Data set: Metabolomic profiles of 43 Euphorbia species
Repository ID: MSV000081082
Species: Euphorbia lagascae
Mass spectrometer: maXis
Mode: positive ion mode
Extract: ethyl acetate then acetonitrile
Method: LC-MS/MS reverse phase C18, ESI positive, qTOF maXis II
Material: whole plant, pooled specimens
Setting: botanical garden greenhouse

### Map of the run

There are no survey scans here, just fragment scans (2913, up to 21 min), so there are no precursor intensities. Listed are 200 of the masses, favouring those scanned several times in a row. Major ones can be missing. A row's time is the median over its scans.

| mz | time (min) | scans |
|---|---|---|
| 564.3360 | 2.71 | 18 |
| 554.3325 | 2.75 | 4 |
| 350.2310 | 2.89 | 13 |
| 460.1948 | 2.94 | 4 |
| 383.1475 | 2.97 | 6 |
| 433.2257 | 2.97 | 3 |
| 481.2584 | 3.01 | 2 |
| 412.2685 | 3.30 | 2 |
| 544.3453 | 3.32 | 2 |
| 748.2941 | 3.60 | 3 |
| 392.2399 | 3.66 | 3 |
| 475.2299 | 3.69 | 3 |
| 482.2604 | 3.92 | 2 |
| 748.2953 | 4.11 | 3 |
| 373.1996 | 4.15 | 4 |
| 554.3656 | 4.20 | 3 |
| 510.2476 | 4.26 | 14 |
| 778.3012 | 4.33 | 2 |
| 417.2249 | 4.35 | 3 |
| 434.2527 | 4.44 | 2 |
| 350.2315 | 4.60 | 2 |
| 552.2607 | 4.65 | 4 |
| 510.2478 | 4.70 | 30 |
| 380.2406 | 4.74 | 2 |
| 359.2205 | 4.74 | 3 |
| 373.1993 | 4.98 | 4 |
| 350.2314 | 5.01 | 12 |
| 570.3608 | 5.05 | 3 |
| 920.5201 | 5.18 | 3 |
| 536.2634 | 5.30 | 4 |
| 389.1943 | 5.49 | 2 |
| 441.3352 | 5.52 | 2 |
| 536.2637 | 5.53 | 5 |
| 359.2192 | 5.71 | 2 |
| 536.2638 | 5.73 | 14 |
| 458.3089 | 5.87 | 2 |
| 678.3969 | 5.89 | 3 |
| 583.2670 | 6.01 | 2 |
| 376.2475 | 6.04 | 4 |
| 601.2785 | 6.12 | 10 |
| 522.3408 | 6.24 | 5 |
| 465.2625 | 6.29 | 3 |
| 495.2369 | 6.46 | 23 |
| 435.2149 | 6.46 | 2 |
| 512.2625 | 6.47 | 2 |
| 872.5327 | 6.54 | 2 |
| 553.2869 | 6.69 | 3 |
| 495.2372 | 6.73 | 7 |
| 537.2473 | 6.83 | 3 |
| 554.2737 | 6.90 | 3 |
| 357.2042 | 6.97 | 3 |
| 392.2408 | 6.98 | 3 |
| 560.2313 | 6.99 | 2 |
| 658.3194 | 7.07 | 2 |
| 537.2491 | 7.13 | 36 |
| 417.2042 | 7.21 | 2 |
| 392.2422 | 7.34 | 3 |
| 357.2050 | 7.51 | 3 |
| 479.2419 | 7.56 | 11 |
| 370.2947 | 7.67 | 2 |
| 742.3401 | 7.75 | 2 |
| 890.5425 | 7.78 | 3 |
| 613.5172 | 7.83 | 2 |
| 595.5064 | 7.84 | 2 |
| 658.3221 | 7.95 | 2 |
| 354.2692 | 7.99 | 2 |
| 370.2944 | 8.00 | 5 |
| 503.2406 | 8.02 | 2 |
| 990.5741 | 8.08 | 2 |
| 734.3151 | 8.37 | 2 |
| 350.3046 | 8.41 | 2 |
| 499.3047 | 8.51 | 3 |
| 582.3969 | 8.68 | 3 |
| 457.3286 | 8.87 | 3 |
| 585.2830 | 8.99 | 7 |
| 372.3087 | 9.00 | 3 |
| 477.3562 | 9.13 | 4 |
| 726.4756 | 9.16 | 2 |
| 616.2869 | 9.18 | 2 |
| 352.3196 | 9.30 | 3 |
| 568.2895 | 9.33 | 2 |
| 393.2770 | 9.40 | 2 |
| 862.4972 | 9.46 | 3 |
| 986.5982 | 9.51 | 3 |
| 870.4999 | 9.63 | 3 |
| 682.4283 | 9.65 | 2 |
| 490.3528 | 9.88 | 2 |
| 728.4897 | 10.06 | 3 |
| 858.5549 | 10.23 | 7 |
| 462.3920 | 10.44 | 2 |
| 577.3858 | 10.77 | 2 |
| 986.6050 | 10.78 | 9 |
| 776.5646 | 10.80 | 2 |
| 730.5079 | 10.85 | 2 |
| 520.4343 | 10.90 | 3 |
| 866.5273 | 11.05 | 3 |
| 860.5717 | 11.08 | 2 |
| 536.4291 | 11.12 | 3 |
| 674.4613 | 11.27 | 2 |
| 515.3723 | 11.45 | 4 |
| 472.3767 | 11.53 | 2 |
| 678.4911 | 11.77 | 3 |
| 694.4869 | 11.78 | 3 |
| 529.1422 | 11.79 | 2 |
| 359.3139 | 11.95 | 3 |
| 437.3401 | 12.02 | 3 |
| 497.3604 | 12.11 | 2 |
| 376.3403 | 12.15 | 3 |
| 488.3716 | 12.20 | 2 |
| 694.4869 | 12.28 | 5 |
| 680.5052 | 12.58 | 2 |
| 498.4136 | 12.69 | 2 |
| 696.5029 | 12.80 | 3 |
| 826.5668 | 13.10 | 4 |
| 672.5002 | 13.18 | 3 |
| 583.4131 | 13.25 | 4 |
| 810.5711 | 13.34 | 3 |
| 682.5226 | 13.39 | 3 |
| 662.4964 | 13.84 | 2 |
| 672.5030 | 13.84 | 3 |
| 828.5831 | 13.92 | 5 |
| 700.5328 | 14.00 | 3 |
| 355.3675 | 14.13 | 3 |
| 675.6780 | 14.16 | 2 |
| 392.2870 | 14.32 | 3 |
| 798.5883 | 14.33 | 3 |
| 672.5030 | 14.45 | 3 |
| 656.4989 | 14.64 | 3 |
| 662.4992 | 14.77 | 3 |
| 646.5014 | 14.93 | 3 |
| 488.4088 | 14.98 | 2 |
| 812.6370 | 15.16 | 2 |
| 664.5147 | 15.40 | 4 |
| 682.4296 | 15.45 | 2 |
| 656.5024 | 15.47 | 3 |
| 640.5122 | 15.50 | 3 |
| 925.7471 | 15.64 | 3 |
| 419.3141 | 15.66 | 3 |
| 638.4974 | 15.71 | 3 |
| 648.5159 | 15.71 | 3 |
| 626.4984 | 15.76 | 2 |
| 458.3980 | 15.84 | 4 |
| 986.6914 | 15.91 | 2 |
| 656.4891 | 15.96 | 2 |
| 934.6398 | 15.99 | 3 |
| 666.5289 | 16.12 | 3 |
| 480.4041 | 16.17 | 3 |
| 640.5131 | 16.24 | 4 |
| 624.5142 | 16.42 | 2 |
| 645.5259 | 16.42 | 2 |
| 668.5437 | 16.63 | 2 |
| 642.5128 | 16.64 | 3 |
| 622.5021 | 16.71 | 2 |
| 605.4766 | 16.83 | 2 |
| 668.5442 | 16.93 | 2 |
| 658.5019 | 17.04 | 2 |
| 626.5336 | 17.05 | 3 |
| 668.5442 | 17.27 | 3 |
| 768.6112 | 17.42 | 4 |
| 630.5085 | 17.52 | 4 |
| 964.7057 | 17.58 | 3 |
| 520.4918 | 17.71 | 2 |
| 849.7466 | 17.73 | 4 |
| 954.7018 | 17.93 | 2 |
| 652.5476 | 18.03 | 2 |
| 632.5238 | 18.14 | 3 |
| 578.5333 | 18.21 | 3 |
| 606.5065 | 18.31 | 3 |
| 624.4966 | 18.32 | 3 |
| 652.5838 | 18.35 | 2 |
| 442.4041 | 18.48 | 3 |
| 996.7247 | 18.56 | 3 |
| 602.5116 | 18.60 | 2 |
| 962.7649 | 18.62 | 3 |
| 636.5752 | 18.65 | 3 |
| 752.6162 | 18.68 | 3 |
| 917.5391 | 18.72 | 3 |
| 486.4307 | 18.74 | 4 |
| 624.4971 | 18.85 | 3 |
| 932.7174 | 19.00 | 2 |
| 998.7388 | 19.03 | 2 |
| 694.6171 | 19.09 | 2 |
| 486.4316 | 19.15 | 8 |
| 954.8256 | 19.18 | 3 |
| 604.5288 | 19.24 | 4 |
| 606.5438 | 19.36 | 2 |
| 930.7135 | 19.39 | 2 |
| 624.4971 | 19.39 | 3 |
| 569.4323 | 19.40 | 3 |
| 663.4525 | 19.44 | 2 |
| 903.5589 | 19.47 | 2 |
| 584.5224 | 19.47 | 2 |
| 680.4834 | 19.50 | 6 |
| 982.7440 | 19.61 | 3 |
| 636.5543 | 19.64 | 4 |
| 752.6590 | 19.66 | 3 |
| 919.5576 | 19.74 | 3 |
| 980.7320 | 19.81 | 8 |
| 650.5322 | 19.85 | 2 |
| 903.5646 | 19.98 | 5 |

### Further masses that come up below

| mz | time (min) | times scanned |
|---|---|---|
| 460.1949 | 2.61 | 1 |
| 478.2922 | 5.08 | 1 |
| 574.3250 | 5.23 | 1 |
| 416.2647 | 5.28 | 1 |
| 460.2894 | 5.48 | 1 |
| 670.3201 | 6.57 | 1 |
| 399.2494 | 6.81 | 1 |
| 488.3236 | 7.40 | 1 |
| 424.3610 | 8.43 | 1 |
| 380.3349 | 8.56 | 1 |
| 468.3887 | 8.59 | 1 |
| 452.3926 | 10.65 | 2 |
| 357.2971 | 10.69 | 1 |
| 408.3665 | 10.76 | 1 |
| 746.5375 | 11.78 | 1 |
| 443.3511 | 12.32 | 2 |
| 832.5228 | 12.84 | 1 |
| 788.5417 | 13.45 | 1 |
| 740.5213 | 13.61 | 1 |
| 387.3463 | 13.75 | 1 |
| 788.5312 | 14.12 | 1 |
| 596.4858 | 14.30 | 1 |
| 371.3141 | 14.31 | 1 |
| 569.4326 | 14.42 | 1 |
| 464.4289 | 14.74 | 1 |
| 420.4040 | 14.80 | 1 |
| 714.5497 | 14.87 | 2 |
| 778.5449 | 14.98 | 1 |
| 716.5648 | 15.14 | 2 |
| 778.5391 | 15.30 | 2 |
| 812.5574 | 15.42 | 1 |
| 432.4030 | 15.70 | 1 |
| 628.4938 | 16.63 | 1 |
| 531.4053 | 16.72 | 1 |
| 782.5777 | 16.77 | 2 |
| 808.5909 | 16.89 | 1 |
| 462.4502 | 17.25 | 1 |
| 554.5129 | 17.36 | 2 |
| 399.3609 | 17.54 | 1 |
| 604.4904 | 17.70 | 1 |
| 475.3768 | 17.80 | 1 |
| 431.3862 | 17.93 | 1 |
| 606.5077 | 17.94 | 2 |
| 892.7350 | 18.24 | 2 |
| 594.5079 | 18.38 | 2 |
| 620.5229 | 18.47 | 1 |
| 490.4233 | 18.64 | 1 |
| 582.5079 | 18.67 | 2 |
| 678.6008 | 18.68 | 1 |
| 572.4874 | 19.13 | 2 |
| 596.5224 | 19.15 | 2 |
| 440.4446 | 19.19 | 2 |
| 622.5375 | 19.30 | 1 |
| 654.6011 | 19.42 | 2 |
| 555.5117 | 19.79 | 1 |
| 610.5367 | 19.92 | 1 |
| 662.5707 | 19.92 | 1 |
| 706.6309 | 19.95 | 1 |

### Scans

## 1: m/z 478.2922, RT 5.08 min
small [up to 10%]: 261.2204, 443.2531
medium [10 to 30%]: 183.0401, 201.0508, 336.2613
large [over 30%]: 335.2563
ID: Tentatively CCC=CCC=CCC=CCCCCCCCC(=O)OCC(O)COP(=O)(O)OCC or a related isomer (C23H41O7P, [M+NH4]+). Confidence 0.54.
Peaks:
183.0401 C5H12O5P+
201.0508 C5H14O6P+
261.2204 C18H29O+
335.2563 C21H35O3+
443.2531 C23H40O6P+ (loss of H2O + NH3)

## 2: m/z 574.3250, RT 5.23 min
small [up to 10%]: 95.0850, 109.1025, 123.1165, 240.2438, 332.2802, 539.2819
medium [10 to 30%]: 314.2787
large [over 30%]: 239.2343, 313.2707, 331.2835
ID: A weak lead: SQMG 16:0, C25H48O11S, [M+NH4]+. Confidence 0.56.
Peaks:
95.0850 C7H11+
123.1165 C9H15+
239.2343 C16H31O+
313.2707 C19H37O3+
331.2835 C19H39O4+
539.2819 C25H47O10S+ (loss of H2O + NH3)

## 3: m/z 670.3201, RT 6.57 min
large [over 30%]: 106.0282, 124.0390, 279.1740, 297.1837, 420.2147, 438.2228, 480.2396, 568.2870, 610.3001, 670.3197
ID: Tentatively C=C1CC(OC(C)=O)C(OC(=O)c2cccnc2)C(C)(C)C=CC(C)C(=O)C2(OC(C)=O)CC(C)C(OC(=O)C(C)C)C2C1OC(C)=O or a related isomer (C36H47NO11, [M+H]+). Confidence 0.50.
Peaks:
106.0282 C6H4NO+
124.0390 C6H6NO2+
297.1837 C20H25O2+
420.2147 C26H30NO4+
438.2228 C26H32NO5+
480.2396 C21H38NO11+
568.2870 C32H42NO8+
670.3197 precursor
Ranked candidates for C36H47NO11 [M+H]+:
C=C1CC(OC(C)=O)C(OC(=O)c2cccnc2)C(C)(C)C=CC(C)C(=O)C2(OC(C)=O)CC(C)C(OC(=O)C(C)C)C2C1OC(C)=O: 24%
Esulatin M, (rel)-, C=C1C(OC(=O)C(C)C)CC(OC(=O)c2cccnc2)C(C)(C)C=CC(C)C(=O)C2(OC(C)=O)CC(C)C(OC(C)=O)C2C1OC(C)=O: 9%
not listed: 67%

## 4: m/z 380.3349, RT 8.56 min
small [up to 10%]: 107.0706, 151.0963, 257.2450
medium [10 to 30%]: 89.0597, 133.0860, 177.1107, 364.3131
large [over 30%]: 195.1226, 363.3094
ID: [M+NH4]+ of C20H42O5; probably 3,6,9,12-Tetraoxatetracosan-1-ol, CCCCCCCCCCCCOCCOCCOCCOCCO or a near isomer. Confidence 0.76. Class: Organooxygen compounds. A better scan would help confirm this.
Peaks:
363.3094 C20H43O5+ (loss of NH3)

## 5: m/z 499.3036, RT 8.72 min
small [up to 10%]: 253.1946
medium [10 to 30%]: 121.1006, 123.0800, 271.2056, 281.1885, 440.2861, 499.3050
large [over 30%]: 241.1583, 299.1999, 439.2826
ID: Tentatively Euphohelioscopin A, CCCC=CC=CC(=O)OC1CC2C(C=C(C)C(=O)C3(OC(C)=O)CC(C)C(O)C3C=C1C)C2(C)C or a related isomer (C30H42O6, [M+H]+). Confidence 0.51. Class: Prenol lipids.
Peaks:
123.0800 C8H11O+
281.1885 C20H25O+
299.1999 C20H27O2+
439.2826 C28H39O4+ (loss of C2H4O2)
499.3050 precursor
Ranked candidates for C30H42O6 [M+H]+:
Euphohelioscopin A, CCCC=CC=CC(=O)OC1CC2C(C=C(C)C(=O)C3(OC(C)=O)CC(C)C(O)C3C=C1C)C2(C)C: 35%
not listed: 65%

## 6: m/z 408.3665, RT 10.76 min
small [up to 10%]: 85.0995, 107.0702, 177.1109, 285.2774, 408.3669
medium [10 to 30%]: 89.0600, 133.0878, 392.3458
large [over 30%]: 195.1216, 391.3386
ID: Tentatively 2-[2-[2-(2-tetradecoxyethoxy)ethoxy]ethoxy]ethanol, CCCCCCCCCCCCCCOCCOCCOCCOCCO or a related isomer (C22H46O5, [M+NH4]+). Confidence 0.60. Class: Organooxygen compounds.
Peaks:
85.0995 C6H13+
107.0702 C4H11O3+
195.1216 C8H19O5+
391.3386 C22H47O5+ (loss of NH3)
408.3669 precursor

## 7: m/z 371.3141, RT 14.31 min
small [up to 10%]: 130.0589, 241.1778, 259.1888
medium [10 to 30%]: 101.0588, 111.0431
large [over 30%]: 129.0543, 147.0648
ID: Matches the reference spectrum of Di(2-ethylhexyl) adipate. Formula C22H42O4, ion [M+H]+, structure C(CCCC(=O)OCC(CC)CCCC)C(=O)OCC(CC)CCCC. Class: Lipids and lipid-like molecules / Fatty Acyls.
Peaks:
101.0588 C5H9O2+
111.0431 C6H7O2+
129.0543 C6H9O3+
147.0648 C6H11O4+
241.1778 C14H25O3+
259.1888 C14H27O4+

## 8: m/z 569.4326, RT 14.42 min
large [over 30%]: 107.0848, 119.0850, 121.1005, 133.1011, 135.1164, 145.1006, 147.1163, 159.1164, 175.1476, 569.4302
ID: Tentatively Zeaxanthin, CC(C=CC=C(C)C=CC1=C(C)CC(O)CC1(C)C)=CC=CC=C(C)C=CC=C(C)C=CC1=C(C)CC(O)CC1(C)C or a related isomer (C40H56O2, [M+H]+). Confidence 0.64. Class: Prenol lipids.
Peaks:
107.0848 C8H11+
119.0850 C9H11+
145.1006 C11H13+
159.1164 C12H15+
175.1476 C13H19+
569.4302 precursor
Ranked candidates for C40H56O2 [M+H]+:
Zeaxanthin, CC(C=CC=C(C)C=CC1=C(C)CC(O)CC1(C)C)=CC=CC=C(C)C=CC=C(C)C=CC1=C(C)CC(O)CC1(C)C: 49%
not listed: 51%

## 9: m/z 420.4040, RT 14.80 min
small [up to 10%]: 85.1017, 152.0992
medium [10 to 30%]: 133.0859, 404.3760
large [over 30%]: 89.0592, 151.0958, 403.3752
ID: Tentatively 2-[2-(2-octadecoxyethoxy)ethoxy]ethanol, CCCCCCCCCCCCCCCCCCOCCOCCOCCO or a related isomer (C24H50O4, [M+NH4]+). Confidence 0.51.
Peaks:
151.0958 C6H15O4+
403.3752 C24H51O4+ (loss of NH3)

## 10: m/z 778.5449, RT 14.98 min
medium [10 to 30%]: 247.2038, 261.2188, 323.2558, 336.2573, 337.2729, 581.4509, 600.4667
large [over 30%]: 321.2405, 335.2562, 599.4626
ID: Lipid: MGDG 17:3_18:3 (C44H72O10, [M+NH4]+).
Peaks:
247.2038 C17H27O+
261.2188 C18H29O+
321.2405 C20H33O3+
323.2558 C20H35O3+
335.2562 C21H35O3+
337.2729 C21H37O3+
581.4509 C38H61O4+
599.4626 C38H63O5+

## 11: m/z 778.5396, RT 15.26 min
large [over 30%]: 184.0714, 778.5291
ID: Lipid: PC 36:6 (C44H76NO8P, [M+H]+).
Peaks:
184.0714 C5H15NO4P+
778.5291 precursor

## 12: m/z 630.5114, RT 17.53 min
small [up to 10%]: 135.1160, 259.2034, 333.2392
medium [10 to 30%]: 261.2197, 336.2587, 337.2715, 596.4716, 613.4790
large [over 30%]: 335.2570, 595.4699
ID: C39H64O5, [M+NH4]+: DG 18:3_18:3 or an isomer (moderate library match). Class: diacylglycerol.
Peaks:
259.2034 C18H27O+
261.2197 C18H29O+
333.2392 C21H33O3+
335.2570 C21H35O3+
337.2715 C21H37O3+
595.4699 C39H63O4+ (loss of H2O + NH3)

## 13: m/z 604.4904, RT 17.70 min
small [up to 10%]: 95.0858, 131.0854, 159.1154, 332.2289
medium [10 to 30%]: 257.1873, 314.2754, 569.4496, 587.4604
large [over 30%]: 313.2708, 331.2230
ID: [M+NH4]+ of DG 16:0_18:5, C37H62O5 (rule-based lipid annotation).
Peaks:
131.0854 C10H11+
159.1154 C12H15+
257.1873 C18H25O+
313.2708 C19H37O3+
331.2230 C21H31O3+
569.4496 C37H61O4+ (loss of H2O + NH3)
587.4604 C37H63O5+ (loss of NH3)

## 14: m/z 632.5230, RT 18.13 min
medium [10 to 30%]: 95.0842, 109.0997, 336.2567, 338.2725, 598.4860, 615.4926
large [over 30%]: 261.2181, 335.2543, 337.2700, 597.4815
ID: Level 3: DG 18:2_18:3 | C39H66O5 | [M+NH4]+.
Peaks:
95.0842 C7H11+
109.0997 C8H13+
261.2181 C18H29O+
335.2543 C21H35O3+
337.2700 C21H37O3+
597.4815 C39H65O4+ (loss of H2O + NH3)
615.4926 C39H67O5+ (loss of NH3)

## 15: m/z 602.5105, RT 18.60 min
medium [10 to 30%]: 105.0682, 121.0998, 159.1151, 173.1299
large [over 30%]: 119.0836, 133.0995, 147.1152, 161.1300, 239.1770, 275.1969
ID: Tentatively CCC=CCC=CCC=CCC=CCC=CCCCC(=O)OC(CCCCCCCCC)CCCCCCCC(=O)O or a related isomer (C38H64O4, [M+NH4]+). Confidence 0.50. Class: Fatty Acyls.
Peaks:
105.0682 C8H9+
119.0836 C9H11+
159.1151 C12H15+
239.1770 C18H23+
275.1969 C18H27O2+

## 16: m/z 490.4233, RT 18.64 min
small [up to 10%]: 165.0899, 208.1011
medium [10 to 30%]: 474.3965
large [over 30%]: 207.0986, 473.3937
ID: [M+NH4]+ of C31H52O3; probably alpha-TOCHOPHERYL ACETATE, CC(=O)Oc1c(C)c(C)c2c(c1C)CCC(C)(CCCC(C)CCCC(C)CCCC(C)C)O2 or a near isomer. Confidence 0.77. Class: Prenol lipids.
Peaks:
165.0899 C10H13O2+
473.3937 C31H53O3+ (loss of NH3)

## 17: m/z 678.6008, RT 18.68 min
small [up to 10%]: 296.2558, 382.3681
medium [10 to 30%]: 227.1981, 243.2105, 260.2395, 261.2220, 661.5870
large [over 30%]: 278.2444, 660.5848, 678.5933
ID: A weak lead: Cer 42:3;O4, C42H79NO5, [M+H]+. Confidence 0.65.
Peaks:
227.1981 C14H27O2+
278.2444 C18H32NO+
296.2558 C18H34NO2+
660.5848 C42H78NO4+ (loss of H2O)
678.5933 precursor

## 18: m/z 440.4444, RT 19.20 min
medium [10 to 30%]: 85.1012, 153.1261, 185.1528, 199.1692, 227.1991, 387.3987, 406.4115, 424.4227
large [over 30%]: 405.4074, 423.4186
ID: Likely the lipid FA 28:1 (C28H54O2, [M+NH4]+). Confidence 0.82.
Peaks:
85.1012 C6H13+
153.1261 C10H17O+
185.1528 C11H21O2+
227.1991 C14H27O2+
405.4074 C28H53O+ (loss of H2O + NH3)
423.4186 C28H55O2+ (loss of NH3)

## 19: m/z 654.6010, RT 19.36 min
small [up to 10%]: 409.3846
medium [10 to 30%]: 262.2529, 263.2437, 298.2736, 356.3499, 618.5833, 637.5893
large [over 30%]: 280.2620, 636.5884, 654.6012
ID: A weak lead: Cer 40:1;O4, C40H79NO5, [M+H]+. A better scan would help confirm this. Confidence 0.67.
Peaks:
280.2620 C18H34NO+
356.3499 C22H46NO2+
636.5884 C40H78NO4+ (loss of H2O)
654.6012 precursor

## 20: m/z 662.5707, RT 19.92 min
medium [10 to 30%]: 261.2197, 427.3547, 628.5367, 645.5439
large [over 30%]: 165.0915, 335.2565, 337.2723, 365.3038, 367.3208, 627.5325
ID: Level 3: DG 38:4 | C41H72O5 | [M+NH4]+.
Peaks:
261.2197 C18H29O+
335.2565 C21H35O3+
337.2723 C21H37O3+
365.3038 C23H41O3+
627.5325 C41H71O4+ (loss of H2O + NH3)
645.5439 C41H73O5+ (loss of NH3)

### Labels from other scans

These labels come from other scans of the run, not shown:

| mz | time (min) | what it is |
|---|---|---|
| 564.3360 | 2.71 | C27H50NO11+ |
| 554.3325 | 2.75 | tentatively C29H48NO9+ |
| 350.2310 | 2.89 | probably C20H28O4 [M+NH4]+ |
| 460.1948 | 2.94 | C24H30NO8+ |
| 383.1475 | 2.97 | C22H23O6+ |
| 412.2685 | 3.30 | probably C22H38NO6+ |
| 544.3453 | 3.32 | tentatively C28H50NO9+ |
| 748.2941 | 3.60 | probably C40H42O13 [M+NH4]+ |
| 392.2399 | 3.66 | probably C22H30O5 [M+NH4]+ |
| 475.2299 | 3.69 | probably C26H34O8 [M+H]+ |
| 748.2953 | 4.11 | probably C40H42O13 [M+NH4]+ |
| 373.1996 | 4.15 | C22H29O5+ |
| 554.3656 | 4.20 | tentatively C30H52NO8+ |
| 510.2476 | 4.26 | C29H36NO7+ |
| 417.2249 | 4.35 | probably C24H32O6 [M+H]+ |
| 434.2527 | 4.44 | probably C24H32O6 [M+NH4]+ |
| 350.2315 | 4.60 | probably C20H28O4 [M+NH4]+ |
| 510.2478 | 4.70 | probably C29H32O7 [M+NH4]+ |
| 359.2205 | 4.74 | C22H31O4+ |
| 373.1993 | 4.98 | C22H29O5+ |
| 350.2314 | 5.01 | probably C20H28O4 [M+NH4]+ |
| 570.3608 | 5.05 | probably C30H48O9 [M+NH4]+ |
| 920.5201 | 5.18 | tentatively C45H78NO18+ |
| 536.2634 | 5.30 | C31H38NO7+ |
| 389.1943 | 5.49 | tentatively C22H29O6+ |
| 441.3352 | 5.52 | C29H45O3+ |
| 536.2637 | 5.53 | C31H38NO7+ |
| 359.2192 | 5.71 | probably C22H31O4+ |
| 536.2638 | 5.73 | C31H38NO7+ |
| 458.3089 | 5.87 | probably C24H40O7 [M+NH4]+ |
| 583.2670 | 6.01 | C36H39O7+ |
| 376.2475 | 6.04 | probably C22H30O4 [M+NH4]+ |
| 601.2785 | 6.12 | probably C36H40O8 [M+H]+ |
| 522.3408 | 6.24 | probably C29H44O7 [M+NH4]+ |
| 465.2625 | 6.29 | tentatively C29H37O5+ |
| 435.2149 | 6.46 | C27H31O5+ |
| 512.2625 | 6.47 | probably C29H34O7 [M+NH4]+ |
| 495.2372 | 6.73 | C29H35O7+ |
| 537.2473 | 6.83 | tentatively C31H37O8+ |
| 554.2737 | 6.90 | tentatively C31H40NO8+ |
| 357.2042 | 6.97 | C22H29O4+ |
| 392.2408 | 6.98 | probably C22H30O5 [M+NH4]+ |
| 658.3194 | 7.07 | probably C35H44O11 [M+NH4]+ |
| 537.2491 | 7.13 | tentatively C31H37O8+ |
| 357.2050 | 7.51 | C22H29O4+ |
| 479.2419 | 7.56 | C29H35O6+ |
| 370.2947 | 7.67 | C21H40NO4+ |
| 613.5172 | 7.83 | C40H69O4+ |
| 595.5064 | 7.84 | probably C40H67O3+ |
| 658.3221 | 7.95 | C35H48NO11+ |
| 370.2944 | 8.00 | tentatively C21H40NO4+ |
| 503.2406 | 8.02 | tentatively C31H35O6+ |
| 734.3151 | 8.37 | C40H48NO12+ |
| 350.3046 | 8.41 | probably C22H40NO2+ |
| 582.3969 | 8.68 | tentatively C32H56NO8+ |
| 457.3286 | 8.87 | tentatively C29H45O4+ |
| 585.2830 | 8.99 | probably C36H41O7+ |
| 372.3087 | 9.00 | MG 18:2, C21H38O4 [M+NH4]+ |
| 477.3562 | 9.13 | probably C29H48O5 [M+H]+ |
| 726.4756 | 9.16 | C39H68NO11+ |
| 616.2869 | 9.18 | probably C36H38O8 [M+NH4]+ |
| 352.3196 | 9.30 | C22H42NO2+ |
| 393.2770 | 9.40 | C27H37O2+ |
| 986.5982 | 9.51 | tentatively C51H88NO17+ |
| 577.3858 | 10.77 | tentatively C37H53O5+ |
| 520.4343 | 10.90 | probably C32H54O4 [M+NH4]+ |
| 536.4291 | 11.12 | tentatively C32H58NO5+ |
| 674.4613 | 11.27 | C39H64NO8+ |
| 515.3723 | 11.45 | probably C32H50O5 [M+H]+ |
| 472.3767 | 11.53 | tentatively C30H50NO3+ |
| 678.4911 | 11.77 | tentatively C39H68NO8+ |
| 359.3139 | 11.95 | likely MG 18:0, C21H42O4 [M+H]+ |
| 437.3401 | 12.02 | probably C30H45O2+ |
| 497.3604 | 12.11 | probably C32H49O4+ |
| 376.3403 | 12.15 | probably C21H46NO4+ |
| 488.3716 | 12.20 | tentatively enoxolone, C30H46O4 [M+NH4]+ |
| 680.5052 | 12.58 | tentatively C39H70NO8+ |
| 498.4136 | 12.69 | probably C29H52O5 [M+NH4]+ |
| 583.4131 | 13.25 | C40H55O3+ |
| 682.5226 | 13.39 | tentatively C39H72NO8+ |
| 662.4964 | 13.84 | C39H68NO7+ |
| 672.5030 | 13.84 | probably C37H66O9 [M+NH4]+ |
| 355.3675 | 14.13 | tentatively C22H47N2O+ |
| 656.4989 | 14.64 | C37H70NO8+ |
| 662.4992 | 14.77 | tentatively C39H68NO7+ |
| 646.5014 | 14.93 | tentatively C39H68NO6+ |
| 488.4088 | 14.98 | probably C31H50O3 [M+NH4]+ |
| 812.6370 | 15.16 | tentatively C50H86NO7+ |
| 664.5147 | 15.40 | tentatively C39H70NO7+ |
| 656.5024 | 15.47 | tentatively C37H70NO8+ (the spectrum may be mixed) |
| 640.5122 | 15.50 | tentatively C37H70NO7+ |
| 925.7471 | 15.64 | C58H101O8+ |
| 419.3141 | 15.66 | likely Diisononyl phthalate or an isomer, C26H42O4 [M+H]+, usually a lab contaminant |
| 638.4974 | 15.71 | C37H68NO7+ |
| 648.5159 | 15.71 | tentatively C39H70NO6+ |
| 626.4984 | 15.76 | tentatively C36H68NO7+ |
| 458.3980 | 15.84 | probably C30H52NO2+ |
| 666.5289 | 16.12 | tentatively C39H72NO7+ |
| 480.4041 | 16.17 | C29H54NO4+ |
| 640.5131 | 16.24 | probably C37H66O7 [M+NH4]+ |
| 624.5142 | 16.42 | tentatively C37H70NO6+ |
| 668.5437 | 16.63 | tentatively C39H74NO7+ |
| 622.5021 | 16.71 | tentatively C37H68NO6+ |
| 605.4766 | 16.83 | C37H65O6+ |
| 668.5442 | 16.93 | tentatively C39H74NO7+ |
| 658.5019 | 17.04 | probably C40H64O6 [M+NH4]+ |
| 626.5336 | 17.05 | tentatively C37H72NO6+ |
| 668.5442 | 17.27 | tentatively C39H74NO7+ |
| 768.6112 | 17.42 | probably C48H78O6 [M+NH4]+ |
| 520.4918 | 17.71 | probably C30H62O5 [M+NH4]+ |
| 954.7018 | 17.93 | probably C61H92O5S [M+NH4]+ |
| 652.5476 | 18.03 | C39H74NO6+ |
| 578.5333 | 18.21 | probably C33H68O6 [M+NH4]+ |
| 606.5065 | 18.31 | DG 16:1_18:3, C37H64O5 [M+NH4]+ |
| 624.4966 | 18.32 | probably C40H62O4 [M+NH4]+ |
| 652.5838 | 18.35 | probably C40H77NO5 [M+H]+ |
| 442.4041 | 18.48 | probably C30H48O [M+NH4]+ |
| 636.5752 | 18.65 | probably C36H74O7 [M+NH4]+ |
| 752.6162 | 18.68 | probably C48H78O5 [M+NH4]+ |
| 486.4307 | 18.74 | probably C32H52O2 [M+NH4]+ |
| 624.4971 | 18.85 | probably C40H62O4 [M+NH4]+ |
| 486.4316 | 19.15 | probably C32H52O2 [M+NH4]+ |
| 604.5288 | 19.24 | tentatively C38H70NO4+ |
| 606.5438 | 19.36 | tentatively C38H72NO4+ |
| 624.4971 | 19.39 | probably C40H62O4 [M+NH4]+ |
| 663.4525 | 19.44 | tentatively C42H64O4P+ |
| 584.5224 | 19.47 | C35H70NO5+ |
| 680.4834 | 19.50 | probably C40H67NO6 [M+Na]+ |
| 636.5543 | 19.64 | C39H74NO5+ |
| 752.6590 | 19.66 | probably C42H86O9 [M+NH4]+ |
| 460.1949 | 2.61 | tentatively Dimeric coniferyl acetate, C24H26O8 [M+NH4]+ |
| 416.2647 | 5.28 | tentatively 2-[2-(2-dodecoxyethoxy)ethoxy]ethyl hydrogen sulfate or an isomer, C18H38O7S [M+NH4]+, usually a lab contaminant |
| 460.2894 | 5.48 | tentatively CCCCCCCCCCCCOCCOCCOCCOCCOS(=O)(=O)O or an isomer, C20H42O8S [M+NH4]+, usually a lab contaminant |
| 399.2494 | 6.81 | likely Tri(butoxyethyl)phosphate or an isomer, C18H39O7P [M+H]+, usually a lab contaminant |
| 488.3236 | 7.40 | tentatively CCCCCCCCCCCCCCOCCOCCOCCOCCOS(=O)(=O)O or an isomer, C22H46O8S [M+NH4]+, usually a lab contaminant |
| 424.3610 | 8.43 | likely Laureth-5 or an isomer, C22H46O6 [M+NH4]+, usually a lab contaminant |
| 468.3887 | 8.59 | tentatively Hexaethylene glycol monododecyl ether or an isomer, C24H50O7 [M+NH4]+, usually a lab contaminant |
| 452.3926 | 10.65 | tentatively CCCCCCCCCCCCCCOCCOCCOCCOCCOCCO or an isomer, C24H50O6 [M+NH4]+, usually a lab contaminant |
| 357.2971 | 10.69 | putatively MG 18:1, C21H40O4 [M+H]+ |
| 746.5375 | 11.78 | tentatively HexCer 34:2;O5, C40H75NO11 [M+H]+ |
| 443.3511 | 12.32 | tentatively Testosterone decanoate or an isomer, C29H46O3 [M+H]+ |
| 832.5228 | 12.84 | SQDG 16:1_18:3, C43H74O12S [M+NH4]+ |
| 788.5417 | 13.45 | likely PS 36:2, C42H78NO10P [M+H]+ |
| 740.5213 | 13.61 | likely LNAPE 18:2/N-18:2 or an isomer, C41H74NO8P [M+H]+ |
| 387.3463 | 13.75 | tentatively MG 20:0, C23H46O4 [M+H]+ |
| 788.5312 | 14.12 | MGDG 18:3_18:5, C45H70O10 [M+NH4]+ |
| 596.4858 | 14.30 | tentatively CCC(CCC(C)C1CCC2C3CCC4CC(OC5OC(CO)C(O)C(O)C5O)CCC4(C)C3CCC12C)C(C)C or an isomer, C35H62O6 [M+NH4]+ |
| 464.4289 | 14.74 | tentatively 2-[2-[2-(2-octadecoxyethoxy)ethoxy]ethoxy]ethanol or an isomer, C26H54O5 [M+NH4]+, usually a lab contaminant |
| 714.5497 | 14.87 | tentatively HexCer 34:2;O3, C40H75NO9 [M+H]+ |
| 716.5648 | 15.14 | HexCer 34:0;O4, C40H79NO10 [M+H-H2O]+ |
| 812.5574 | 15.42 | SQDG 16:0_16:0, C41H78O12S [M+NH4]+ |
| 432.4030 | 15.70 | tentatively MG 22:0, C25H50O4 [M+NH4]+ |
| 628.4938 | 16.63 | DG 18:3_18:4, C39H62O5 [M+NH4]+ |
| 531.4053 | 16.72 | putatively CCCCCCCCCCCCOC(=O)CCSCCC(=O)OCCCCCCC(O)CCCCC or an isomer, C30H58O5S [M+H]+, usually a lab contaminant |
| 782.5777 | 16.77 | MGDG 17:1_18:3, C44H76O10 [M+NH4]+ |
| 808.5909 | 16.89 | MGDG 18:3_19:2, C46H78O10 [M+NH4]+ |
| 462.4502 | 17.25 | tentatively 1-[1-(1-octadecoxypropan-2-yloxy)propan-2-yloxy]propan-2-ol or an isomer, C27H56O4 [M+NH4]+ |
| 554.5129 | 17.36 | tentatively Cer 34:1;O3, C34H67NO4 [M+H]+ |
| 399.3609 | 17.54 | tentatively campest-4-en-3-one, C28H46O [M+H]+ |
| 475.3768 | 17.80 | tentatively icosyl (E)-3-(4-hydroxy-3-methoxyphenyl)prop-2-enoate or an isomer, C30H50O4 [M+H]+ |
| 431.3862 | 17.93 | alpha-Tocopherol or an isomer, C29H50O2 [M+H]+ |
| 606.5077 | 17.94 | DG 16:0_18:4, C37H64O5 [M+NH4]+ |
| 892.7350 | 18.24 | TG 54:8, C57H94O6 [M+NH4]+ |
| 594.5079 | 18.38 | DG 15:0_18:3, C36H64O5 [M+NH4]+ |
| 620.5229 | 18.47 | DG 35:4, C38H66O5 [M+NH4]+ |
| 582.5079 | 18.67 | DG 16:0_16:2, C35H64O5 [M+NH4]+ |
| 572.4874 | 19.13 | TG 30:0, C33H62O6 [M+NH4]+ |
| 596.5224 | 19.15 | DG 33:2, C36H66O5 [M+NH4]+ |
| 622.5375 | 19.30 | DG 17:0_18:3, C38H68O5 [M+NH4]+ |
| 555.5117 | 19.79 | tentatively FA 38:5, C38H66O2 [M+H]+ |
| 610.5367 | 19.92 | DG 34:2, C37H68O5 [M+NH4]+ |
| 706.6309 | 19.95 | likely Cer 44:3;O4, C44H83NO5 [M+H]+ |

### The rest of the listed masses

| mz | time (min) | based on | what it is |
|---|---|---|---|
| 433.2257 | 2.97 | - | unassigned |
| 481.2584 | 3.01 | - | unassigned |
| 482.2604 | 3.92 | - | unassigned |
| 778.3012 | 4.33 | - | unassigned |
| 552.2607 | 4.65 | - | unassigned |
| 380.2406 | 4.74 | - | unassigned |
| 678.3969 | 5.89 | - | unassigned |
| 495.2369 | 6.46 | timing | probably [M+H]+ of the molecule that gives 512.2625 (C29H34O7) |
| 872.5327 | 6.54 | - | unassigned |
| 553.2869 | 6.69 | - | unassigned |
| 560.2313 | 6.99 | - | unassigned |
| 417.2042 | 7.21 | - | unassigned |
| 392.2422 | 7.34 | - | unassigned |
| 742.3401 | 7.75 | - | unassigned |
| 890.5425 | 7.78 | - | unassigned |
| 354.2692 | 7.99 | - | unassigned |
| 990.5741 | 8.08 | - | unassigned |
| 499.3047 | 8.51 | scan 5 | tentatively Euphohelioscopin A or an isomer, C30H42O6 [M+H]+ |
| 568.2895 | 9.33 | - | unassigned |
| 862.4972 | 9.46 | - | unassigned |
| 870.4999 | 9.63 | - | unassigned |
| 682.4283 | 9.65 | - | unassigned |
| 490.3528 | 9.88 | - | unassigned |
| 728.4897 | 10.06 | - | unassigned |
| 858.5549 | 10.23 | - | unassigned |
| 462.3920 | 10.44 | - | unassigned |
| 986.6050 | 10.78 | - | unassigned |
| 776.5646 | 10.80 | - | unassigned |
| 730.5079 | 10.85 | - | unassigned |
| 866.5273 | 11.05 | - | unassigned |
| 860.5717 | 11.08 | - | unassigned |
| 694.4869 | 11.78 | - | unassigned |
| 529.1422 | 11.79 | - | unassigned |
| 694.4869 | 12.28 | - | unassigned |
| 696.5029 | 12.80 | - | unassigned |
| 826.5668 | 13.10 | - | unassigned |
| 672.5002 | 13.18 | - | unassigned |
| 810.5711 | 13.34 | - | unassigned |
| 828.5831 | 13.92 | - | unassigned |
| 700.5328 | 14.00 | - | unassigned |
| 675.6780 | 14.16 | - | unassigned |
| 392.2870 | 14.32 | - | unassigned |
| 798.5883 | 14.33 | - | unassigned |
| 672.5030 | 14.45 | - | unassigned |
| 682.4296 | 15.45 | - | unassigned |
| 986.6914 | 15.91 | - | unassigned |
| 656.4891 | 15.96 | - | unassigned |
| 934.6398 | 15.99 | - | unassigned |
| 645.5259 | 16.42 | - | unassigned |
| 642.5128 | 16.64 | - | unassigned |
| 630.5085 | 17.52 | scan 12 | tentatively DG 18:3_18:3 or an isomer, C39H64O5 [M+NH4]+ |
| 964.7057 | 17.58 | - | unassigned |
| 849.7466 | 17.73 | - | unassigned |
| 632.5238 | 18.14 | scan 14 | DG 18:2_18:3, C39H66O5 [M+NH4]+ |
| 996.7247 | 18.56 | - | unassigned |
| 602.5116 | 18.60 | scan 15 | tentatively CCC=CCC=CCC=CCC=CCC=CCCCC(=O)OC(CCCCCCCCC)CCCCCCCC(=O)O or an isomer, C38H64O4 [M+NH4]+ |
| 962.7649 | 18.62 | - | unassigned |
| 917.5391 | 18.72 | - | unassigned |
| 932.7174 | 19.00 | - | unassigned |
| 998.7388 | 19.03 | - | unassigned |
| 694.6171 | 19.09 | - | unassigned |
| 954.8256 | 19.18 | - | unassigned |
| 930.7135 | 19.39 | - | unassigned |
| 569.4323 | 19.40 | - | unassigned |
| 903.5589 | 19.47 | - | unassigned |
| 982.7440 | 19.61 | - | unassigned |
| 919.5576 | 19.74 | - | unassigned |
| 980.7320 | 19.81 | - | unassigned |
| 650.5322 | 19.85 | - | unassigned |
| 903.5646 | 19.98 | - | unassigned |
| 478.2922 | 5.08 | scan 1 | tentatively CCC=CCC=CCC=CCCCCCCCC(=O)OCC(O)COP(=O)(O)OCC or an isomer, C23H41O7P [M+NH4]+ |
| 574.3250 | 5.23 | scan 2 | tentatively SQMG 16:0, C25H48O11S [M+NH4]+ |
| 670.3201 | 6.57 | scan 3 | tentatively C=C1CC(OC(C)=O)C(OC(=O)c2cccnc2)C(C)(C)C=CC(C)C(=O)C2(OC(C)=O)CC(C)C(OC(=O)C(C)C)C2C1OC(C)=O or an isomer, C36H47NO11 [M+H]+ |
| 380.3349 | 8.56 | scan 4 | likely 3,6,9,12-Tetraoxatetracosan-1-ol or an isomer, C20H42O5 [M+NH4]+, usually a lab contaminant |
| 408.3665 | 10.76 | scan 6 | tentatively 2-[2-[2-(2-tetradecoxyethoxy)ethoxy]ethoxy]ethanol or an isomer, C22H46O5 [M+NH4]+, usually a lab contaminant |
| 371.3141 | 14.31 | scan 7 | putatively Di(2-ethylhexyl) adipate, C22H42O4 [M+H]+, usually a lab contaminant |
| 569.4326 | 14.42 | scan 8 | tentatively Zeaxanthin or an isomer, C40H56O2 [M+H]+ |
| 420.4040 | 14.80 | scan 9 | tentatively 2-[2-(2-octadecoxyethoxy)ethoxy]ethanol or an isomer, C24H50O4 [M+NH4]+, usually a lab contaminant |
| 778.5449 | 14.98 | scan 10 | MGDG 17:3_18:3, C44H72O10 [M+NH4]+ |
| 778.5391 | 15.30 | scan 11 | PC 36:6, C44H76NO8P [M+H]+ |
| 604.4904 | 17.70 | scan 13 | DG 16:0_18:5, C37H62O5 [M+NH4]+ |
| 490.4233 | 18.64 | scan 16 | likely alpha-TOCHOPHERYL ACETATE or an isomer, C31H52O3 [M+NH4]+ |
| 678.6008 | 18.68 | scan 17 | tentatively Cer 42:3;O4, C42H79NO5 [M+H]+ |
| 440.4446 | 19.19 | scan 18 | likely FA 28:1, C28H54O2 [M+NH4]+ |
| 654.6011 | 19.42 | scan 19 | tentatively Cer 40:1;O4, C40H79NO5 [M+H]+ |
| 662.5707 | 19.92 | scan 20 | DG 38:4, C41H72O5 [M+NH4]+ |

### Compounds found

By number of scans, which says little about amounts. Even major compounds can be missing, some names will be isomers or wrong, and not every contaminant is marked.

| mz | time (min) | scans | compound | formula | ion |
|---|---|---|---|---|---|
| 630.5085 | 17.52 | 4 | tentatively DG 18:3_18:3 or an isomer | C39H64O5 | [M+NH4]+ |
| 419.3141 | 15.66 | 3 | likely Diisononyl phthalate or an isomer, usually a lab contaminant | C26H42O4 | [M+H]+ |
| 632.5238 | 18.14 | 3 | DG 18:2_18:3 | C39H66O5 | [M+NH4]+ |
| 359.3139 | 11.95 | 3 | likely MG 18:0 | C21H42O4 | [M+H]+ |
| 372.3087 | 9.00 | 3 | MG 18:2 | C21H38O4 | [M+NH4]+ |
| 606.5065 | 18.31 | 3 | DG 16:1_18:3 | C37H64O5 | [M+NH4]+ |
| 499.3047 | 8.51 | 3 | tentatively Euphohelioscopin A or an isomer | C30H42O6 | [M+H]+ |
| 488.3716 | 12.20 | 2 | tentatively enoxolone | C30H46O4 | [M+NH4]+ |
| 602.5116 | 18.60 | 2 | tentatively CCC=CCC=CCC=CCC=CCC=CCCCC(=O)OC(CCCCCCCCC)CCCCCCCC(=O)O or an isomer | C38H64O4 | [M+NH4]+ |
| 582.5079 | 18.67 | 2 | DG 16:0_16:2 | C35H64O5 | [M+NH4]+ |
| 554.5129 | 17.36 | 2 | tentatively Cer 34:1;O3 | C34H67NO4 | [M+H]+ |
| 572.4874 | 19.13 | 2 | TG 30:0 | C33H62O6 | [M+NH4]+ |
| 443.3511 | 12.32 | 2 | tentatively Testosterone decanoate or an isomer | C29H46O3 | [M+H]+ |
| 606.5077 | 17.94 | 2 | DG 16:0_18:4 | C37H64O5 | [M+NH4]+ |
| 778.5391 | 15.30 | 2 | PC 36:6 | C44H76NO8P | [M+H]+ |
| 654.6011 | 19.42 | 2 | tentatively Cer 40:1;O4 | C40H79NO5 | [M+H]+ |
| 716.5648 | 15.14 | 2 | HexCer 34:0;O4 | C40H79NO10 | [M+H-H2O]+ |
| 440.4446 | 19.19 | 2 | likely FA 28:1 | C28H54O2 | [M+NH4]+ |
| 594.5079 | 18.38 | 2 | DG 15:0_18:3 | C36H64O5 | [M+NH4]+ |
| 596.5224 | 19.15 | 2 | DG 33:2 | C36H66O5 | [M+NH4]+ |
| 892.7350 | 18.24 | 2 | TG 54:8 | C57H94O6 | [M+NH4]+ |
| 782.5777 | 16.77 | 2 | MGDG 17:1_18:3 | C44H76O10 | [M+NH4]+ |
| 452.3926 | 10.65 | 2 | tentatively CCCCCCCCCCCCCCOCCOCCOCCOCCOCCO or an isomer, usually a lab contaminant | C24H50O6 | [M+NH4]+ |
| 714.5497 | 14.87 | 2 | tentatively HexCer 34:2;O3 | C40H75NO9 | [M+H]+ |
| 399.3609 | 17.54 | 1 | tentatively campest-4-en-3-one | C28H46O | [M+H]+ |
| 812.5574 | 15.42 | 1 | SQDG 16:0_16:0 | C41H78O12S | [M+NH4]+ |
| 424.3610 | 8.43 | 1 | likely Laureth-5 or an isomer, usually a lab contaminant | C22H46O6 | [M+NH4]+ |
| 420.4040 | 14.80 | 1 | tentatively 2-[2-(2-octadecoxyethoxy)ethoxy]ethanol or an isomer, usually a lab contaminant | C24H50O4 | [M+NH4]+ |
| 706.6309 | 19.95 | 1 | likely Cer 44:3;O4 | C44H83NO5 | [M+H]+ |
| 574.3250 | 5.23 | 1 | tentatively SQMG 16:0 | C25H48O11S | [M+NH4]+ |
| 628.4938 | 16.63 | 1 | DG 18:3_18:4 | C39H62O5 | [M+NH4]+ |
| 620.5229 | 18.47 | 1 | DG 35:4 | C38H66O5 | [M+NH4]+ |
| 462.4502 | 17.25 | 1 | tentatively 1-[1-(1-octadecoxypropan-2-yloxy)propan-2-yloxy]propan-2-ol or an isomer | C27H56O4 | [M+NH4]+ |
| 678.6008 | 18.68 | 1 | tentatively Cer 42:3;O4 | C42H79NO5 | [M+H]+ |
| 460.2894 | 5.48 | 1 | tentatively CCCCCCCCCCCCOCCOCCOCCOCCOS(=O)(=O)O or an isomer, usually a lab contaminant | C20H42O8S | [M+NH4]+ |
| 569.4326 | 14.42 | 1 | tentatively Zeaxanthin or an isomer | C40H56O2 | [M+H]+ |
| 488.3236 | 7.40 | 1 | tentatively CCCCCCCCCCCCCCOCCOCCOCCOCCOS(=O)(=O)O or an isomer, usually a lab contaminant | C22H46O8S | [M+NH4]+ |
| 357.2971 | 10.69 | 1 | putatively MG 18:1 | C21H40O4 | [M+H]+ |
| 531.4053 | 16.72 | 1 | putatively CCCCCCCCCCCCOC(=O)CCSCCC(=O)OCCCCCCC(O)CCCCC or an isomer, usually a lab contaminant | C30H58O5S | [M+H]+ |
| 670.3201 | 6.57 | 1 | tentatively C=C1CC(OC(C)=O)C(OC(=O)c2cccnc2)C(C)(C)C=CC(C)C(=O)C2(OC(C)=O)CC(C)C(OC(=O)C(C)C)C2C1OC(C)=O or an isomer | C36H47NO11 | [M+H]+ |
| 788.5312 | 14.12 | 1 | MGDG 18:3_18:5 | C45H70O10 | [M+NH4]+ |
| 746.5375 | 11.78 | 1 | tentatively HexCer 34:2;O5 | C40H75NO11 | [M+H]+ |
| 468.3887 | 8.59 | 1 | tentatively Hexaethylene glycol monododecyl ether or an isomer, usually a lab contaminant | C24H50O7 | [M+NH4]+ |
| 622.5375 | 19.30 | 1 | DG 17:0_18:3 | C38H68O5 | [M+NH4]+ |
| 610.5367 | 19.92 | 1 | DG 34:2 | C37H68O5 | [M+NH4]+ |
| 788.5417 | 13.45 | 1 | likely PS 36:2 | C42H78NO10P | [M+H]+ |
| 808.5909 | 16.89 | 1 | MGDG 18:3_19:2 | C46H78O10 | [M+NH4]+ |
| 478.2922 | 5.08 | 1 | tentatively CCC=CCC=CCC=CCCCCCCCC(=O)OCC(O)COP(=O)(O)OCC or an isomer | C23H41O7P | [M+NH4]+ |
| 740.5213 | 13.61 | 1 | likely LNAPE 18:2/N-18:2 or an isomer | C41H74NO8P | [M+H]+ |
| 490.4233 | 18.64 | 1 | likely alpha-TOCHOPHERYL ACETATE or an isomer | C31H52O3 | [M+NH4]+ |
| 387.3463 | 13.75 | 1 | tentatively MG 20:0 | C23H46O4 | [M+H]+ |
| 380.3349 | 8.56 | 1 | likely 3,6,9,12-Tetraoxatetracosan-1-ol or an isomer, usually a lab contaminant | C20H42O5 | [M+NH4]+ |
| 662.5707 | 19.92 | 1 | DG 38:4 | C41H72O5 | [M+NH4]+ |
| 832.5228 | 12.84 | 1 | SQDG 16:1_18:3 | C43H74O12S | [M+NH4]+ |
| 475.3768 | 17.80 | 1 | tentatively icosyl (E)-3-(4-hydroxy-3-methoxyphenyl)prop-2-enoate or an isomer | C30H50O4 | [M+H]+ |
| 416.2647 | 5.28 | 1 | tentatively 2-[2-(2-dodecoxyethoxy)ethoxy]ethyl hydrogen sulfate or an isomer, usually a lab contaminant | C18H38O7S | [M+NH4]+ |
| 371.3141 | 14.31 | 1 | putatively Di(2-ethylhexyl) adipate, usually a lab contaminant | C22H42O4 | [M+H]+ |
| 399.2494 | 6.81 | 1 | likely Tri(butoxyethyl)phosphate or an isomer, usually a lab contaminant | C18H39O7P | [M+H]+ |
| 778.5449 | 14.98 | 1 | MGDG 17:3_18:3 | C44H72O10 | [M+NH4]+ |
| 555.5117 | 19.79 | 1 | tentatively FA 38:5 | C38H66O2 | [M+H]+ |
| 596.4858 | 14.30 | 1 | tentatively CCC(CCC(C)C1CCC2C3CCC4CC(OC5OC(CO)C(O)C(O)C5O)CCC4(C)C3CCC12C)C(C)C or an isomer | C35H62O6 | [M+NH4]+ |
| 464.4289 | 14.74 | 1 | tentatively 2-[2-[2-(2-octadecoxyethoxy)ethoxy]ethoxy]ethanol or an isomer, usually a lab contaminant | C26H54O5 | [M+NH4]+ |
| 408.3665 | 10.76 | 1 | tentatively 2-[2-[2-(2-tetradecoxyethoxy)ethoxy]ethoxy]ethanol or an isomer, usually a lab contaminant | C22H46O5 | [M+NH4]+ |
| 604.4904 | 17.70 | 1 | DG 16:0_18:5 | C37H62O5 | [M+NH4]+ |
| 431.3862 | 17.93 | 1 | alpha-Tocopherol or an isomer | C29H50O2 | [M+H]+ |
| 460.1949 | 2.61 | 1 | tentatively Dimeric coniferyl acetate | C24H26O8 | [M+NH4]+ |
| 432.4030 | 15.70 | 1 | tentatively MG 22:0 | C25H50O4 | [M+NH4]+ |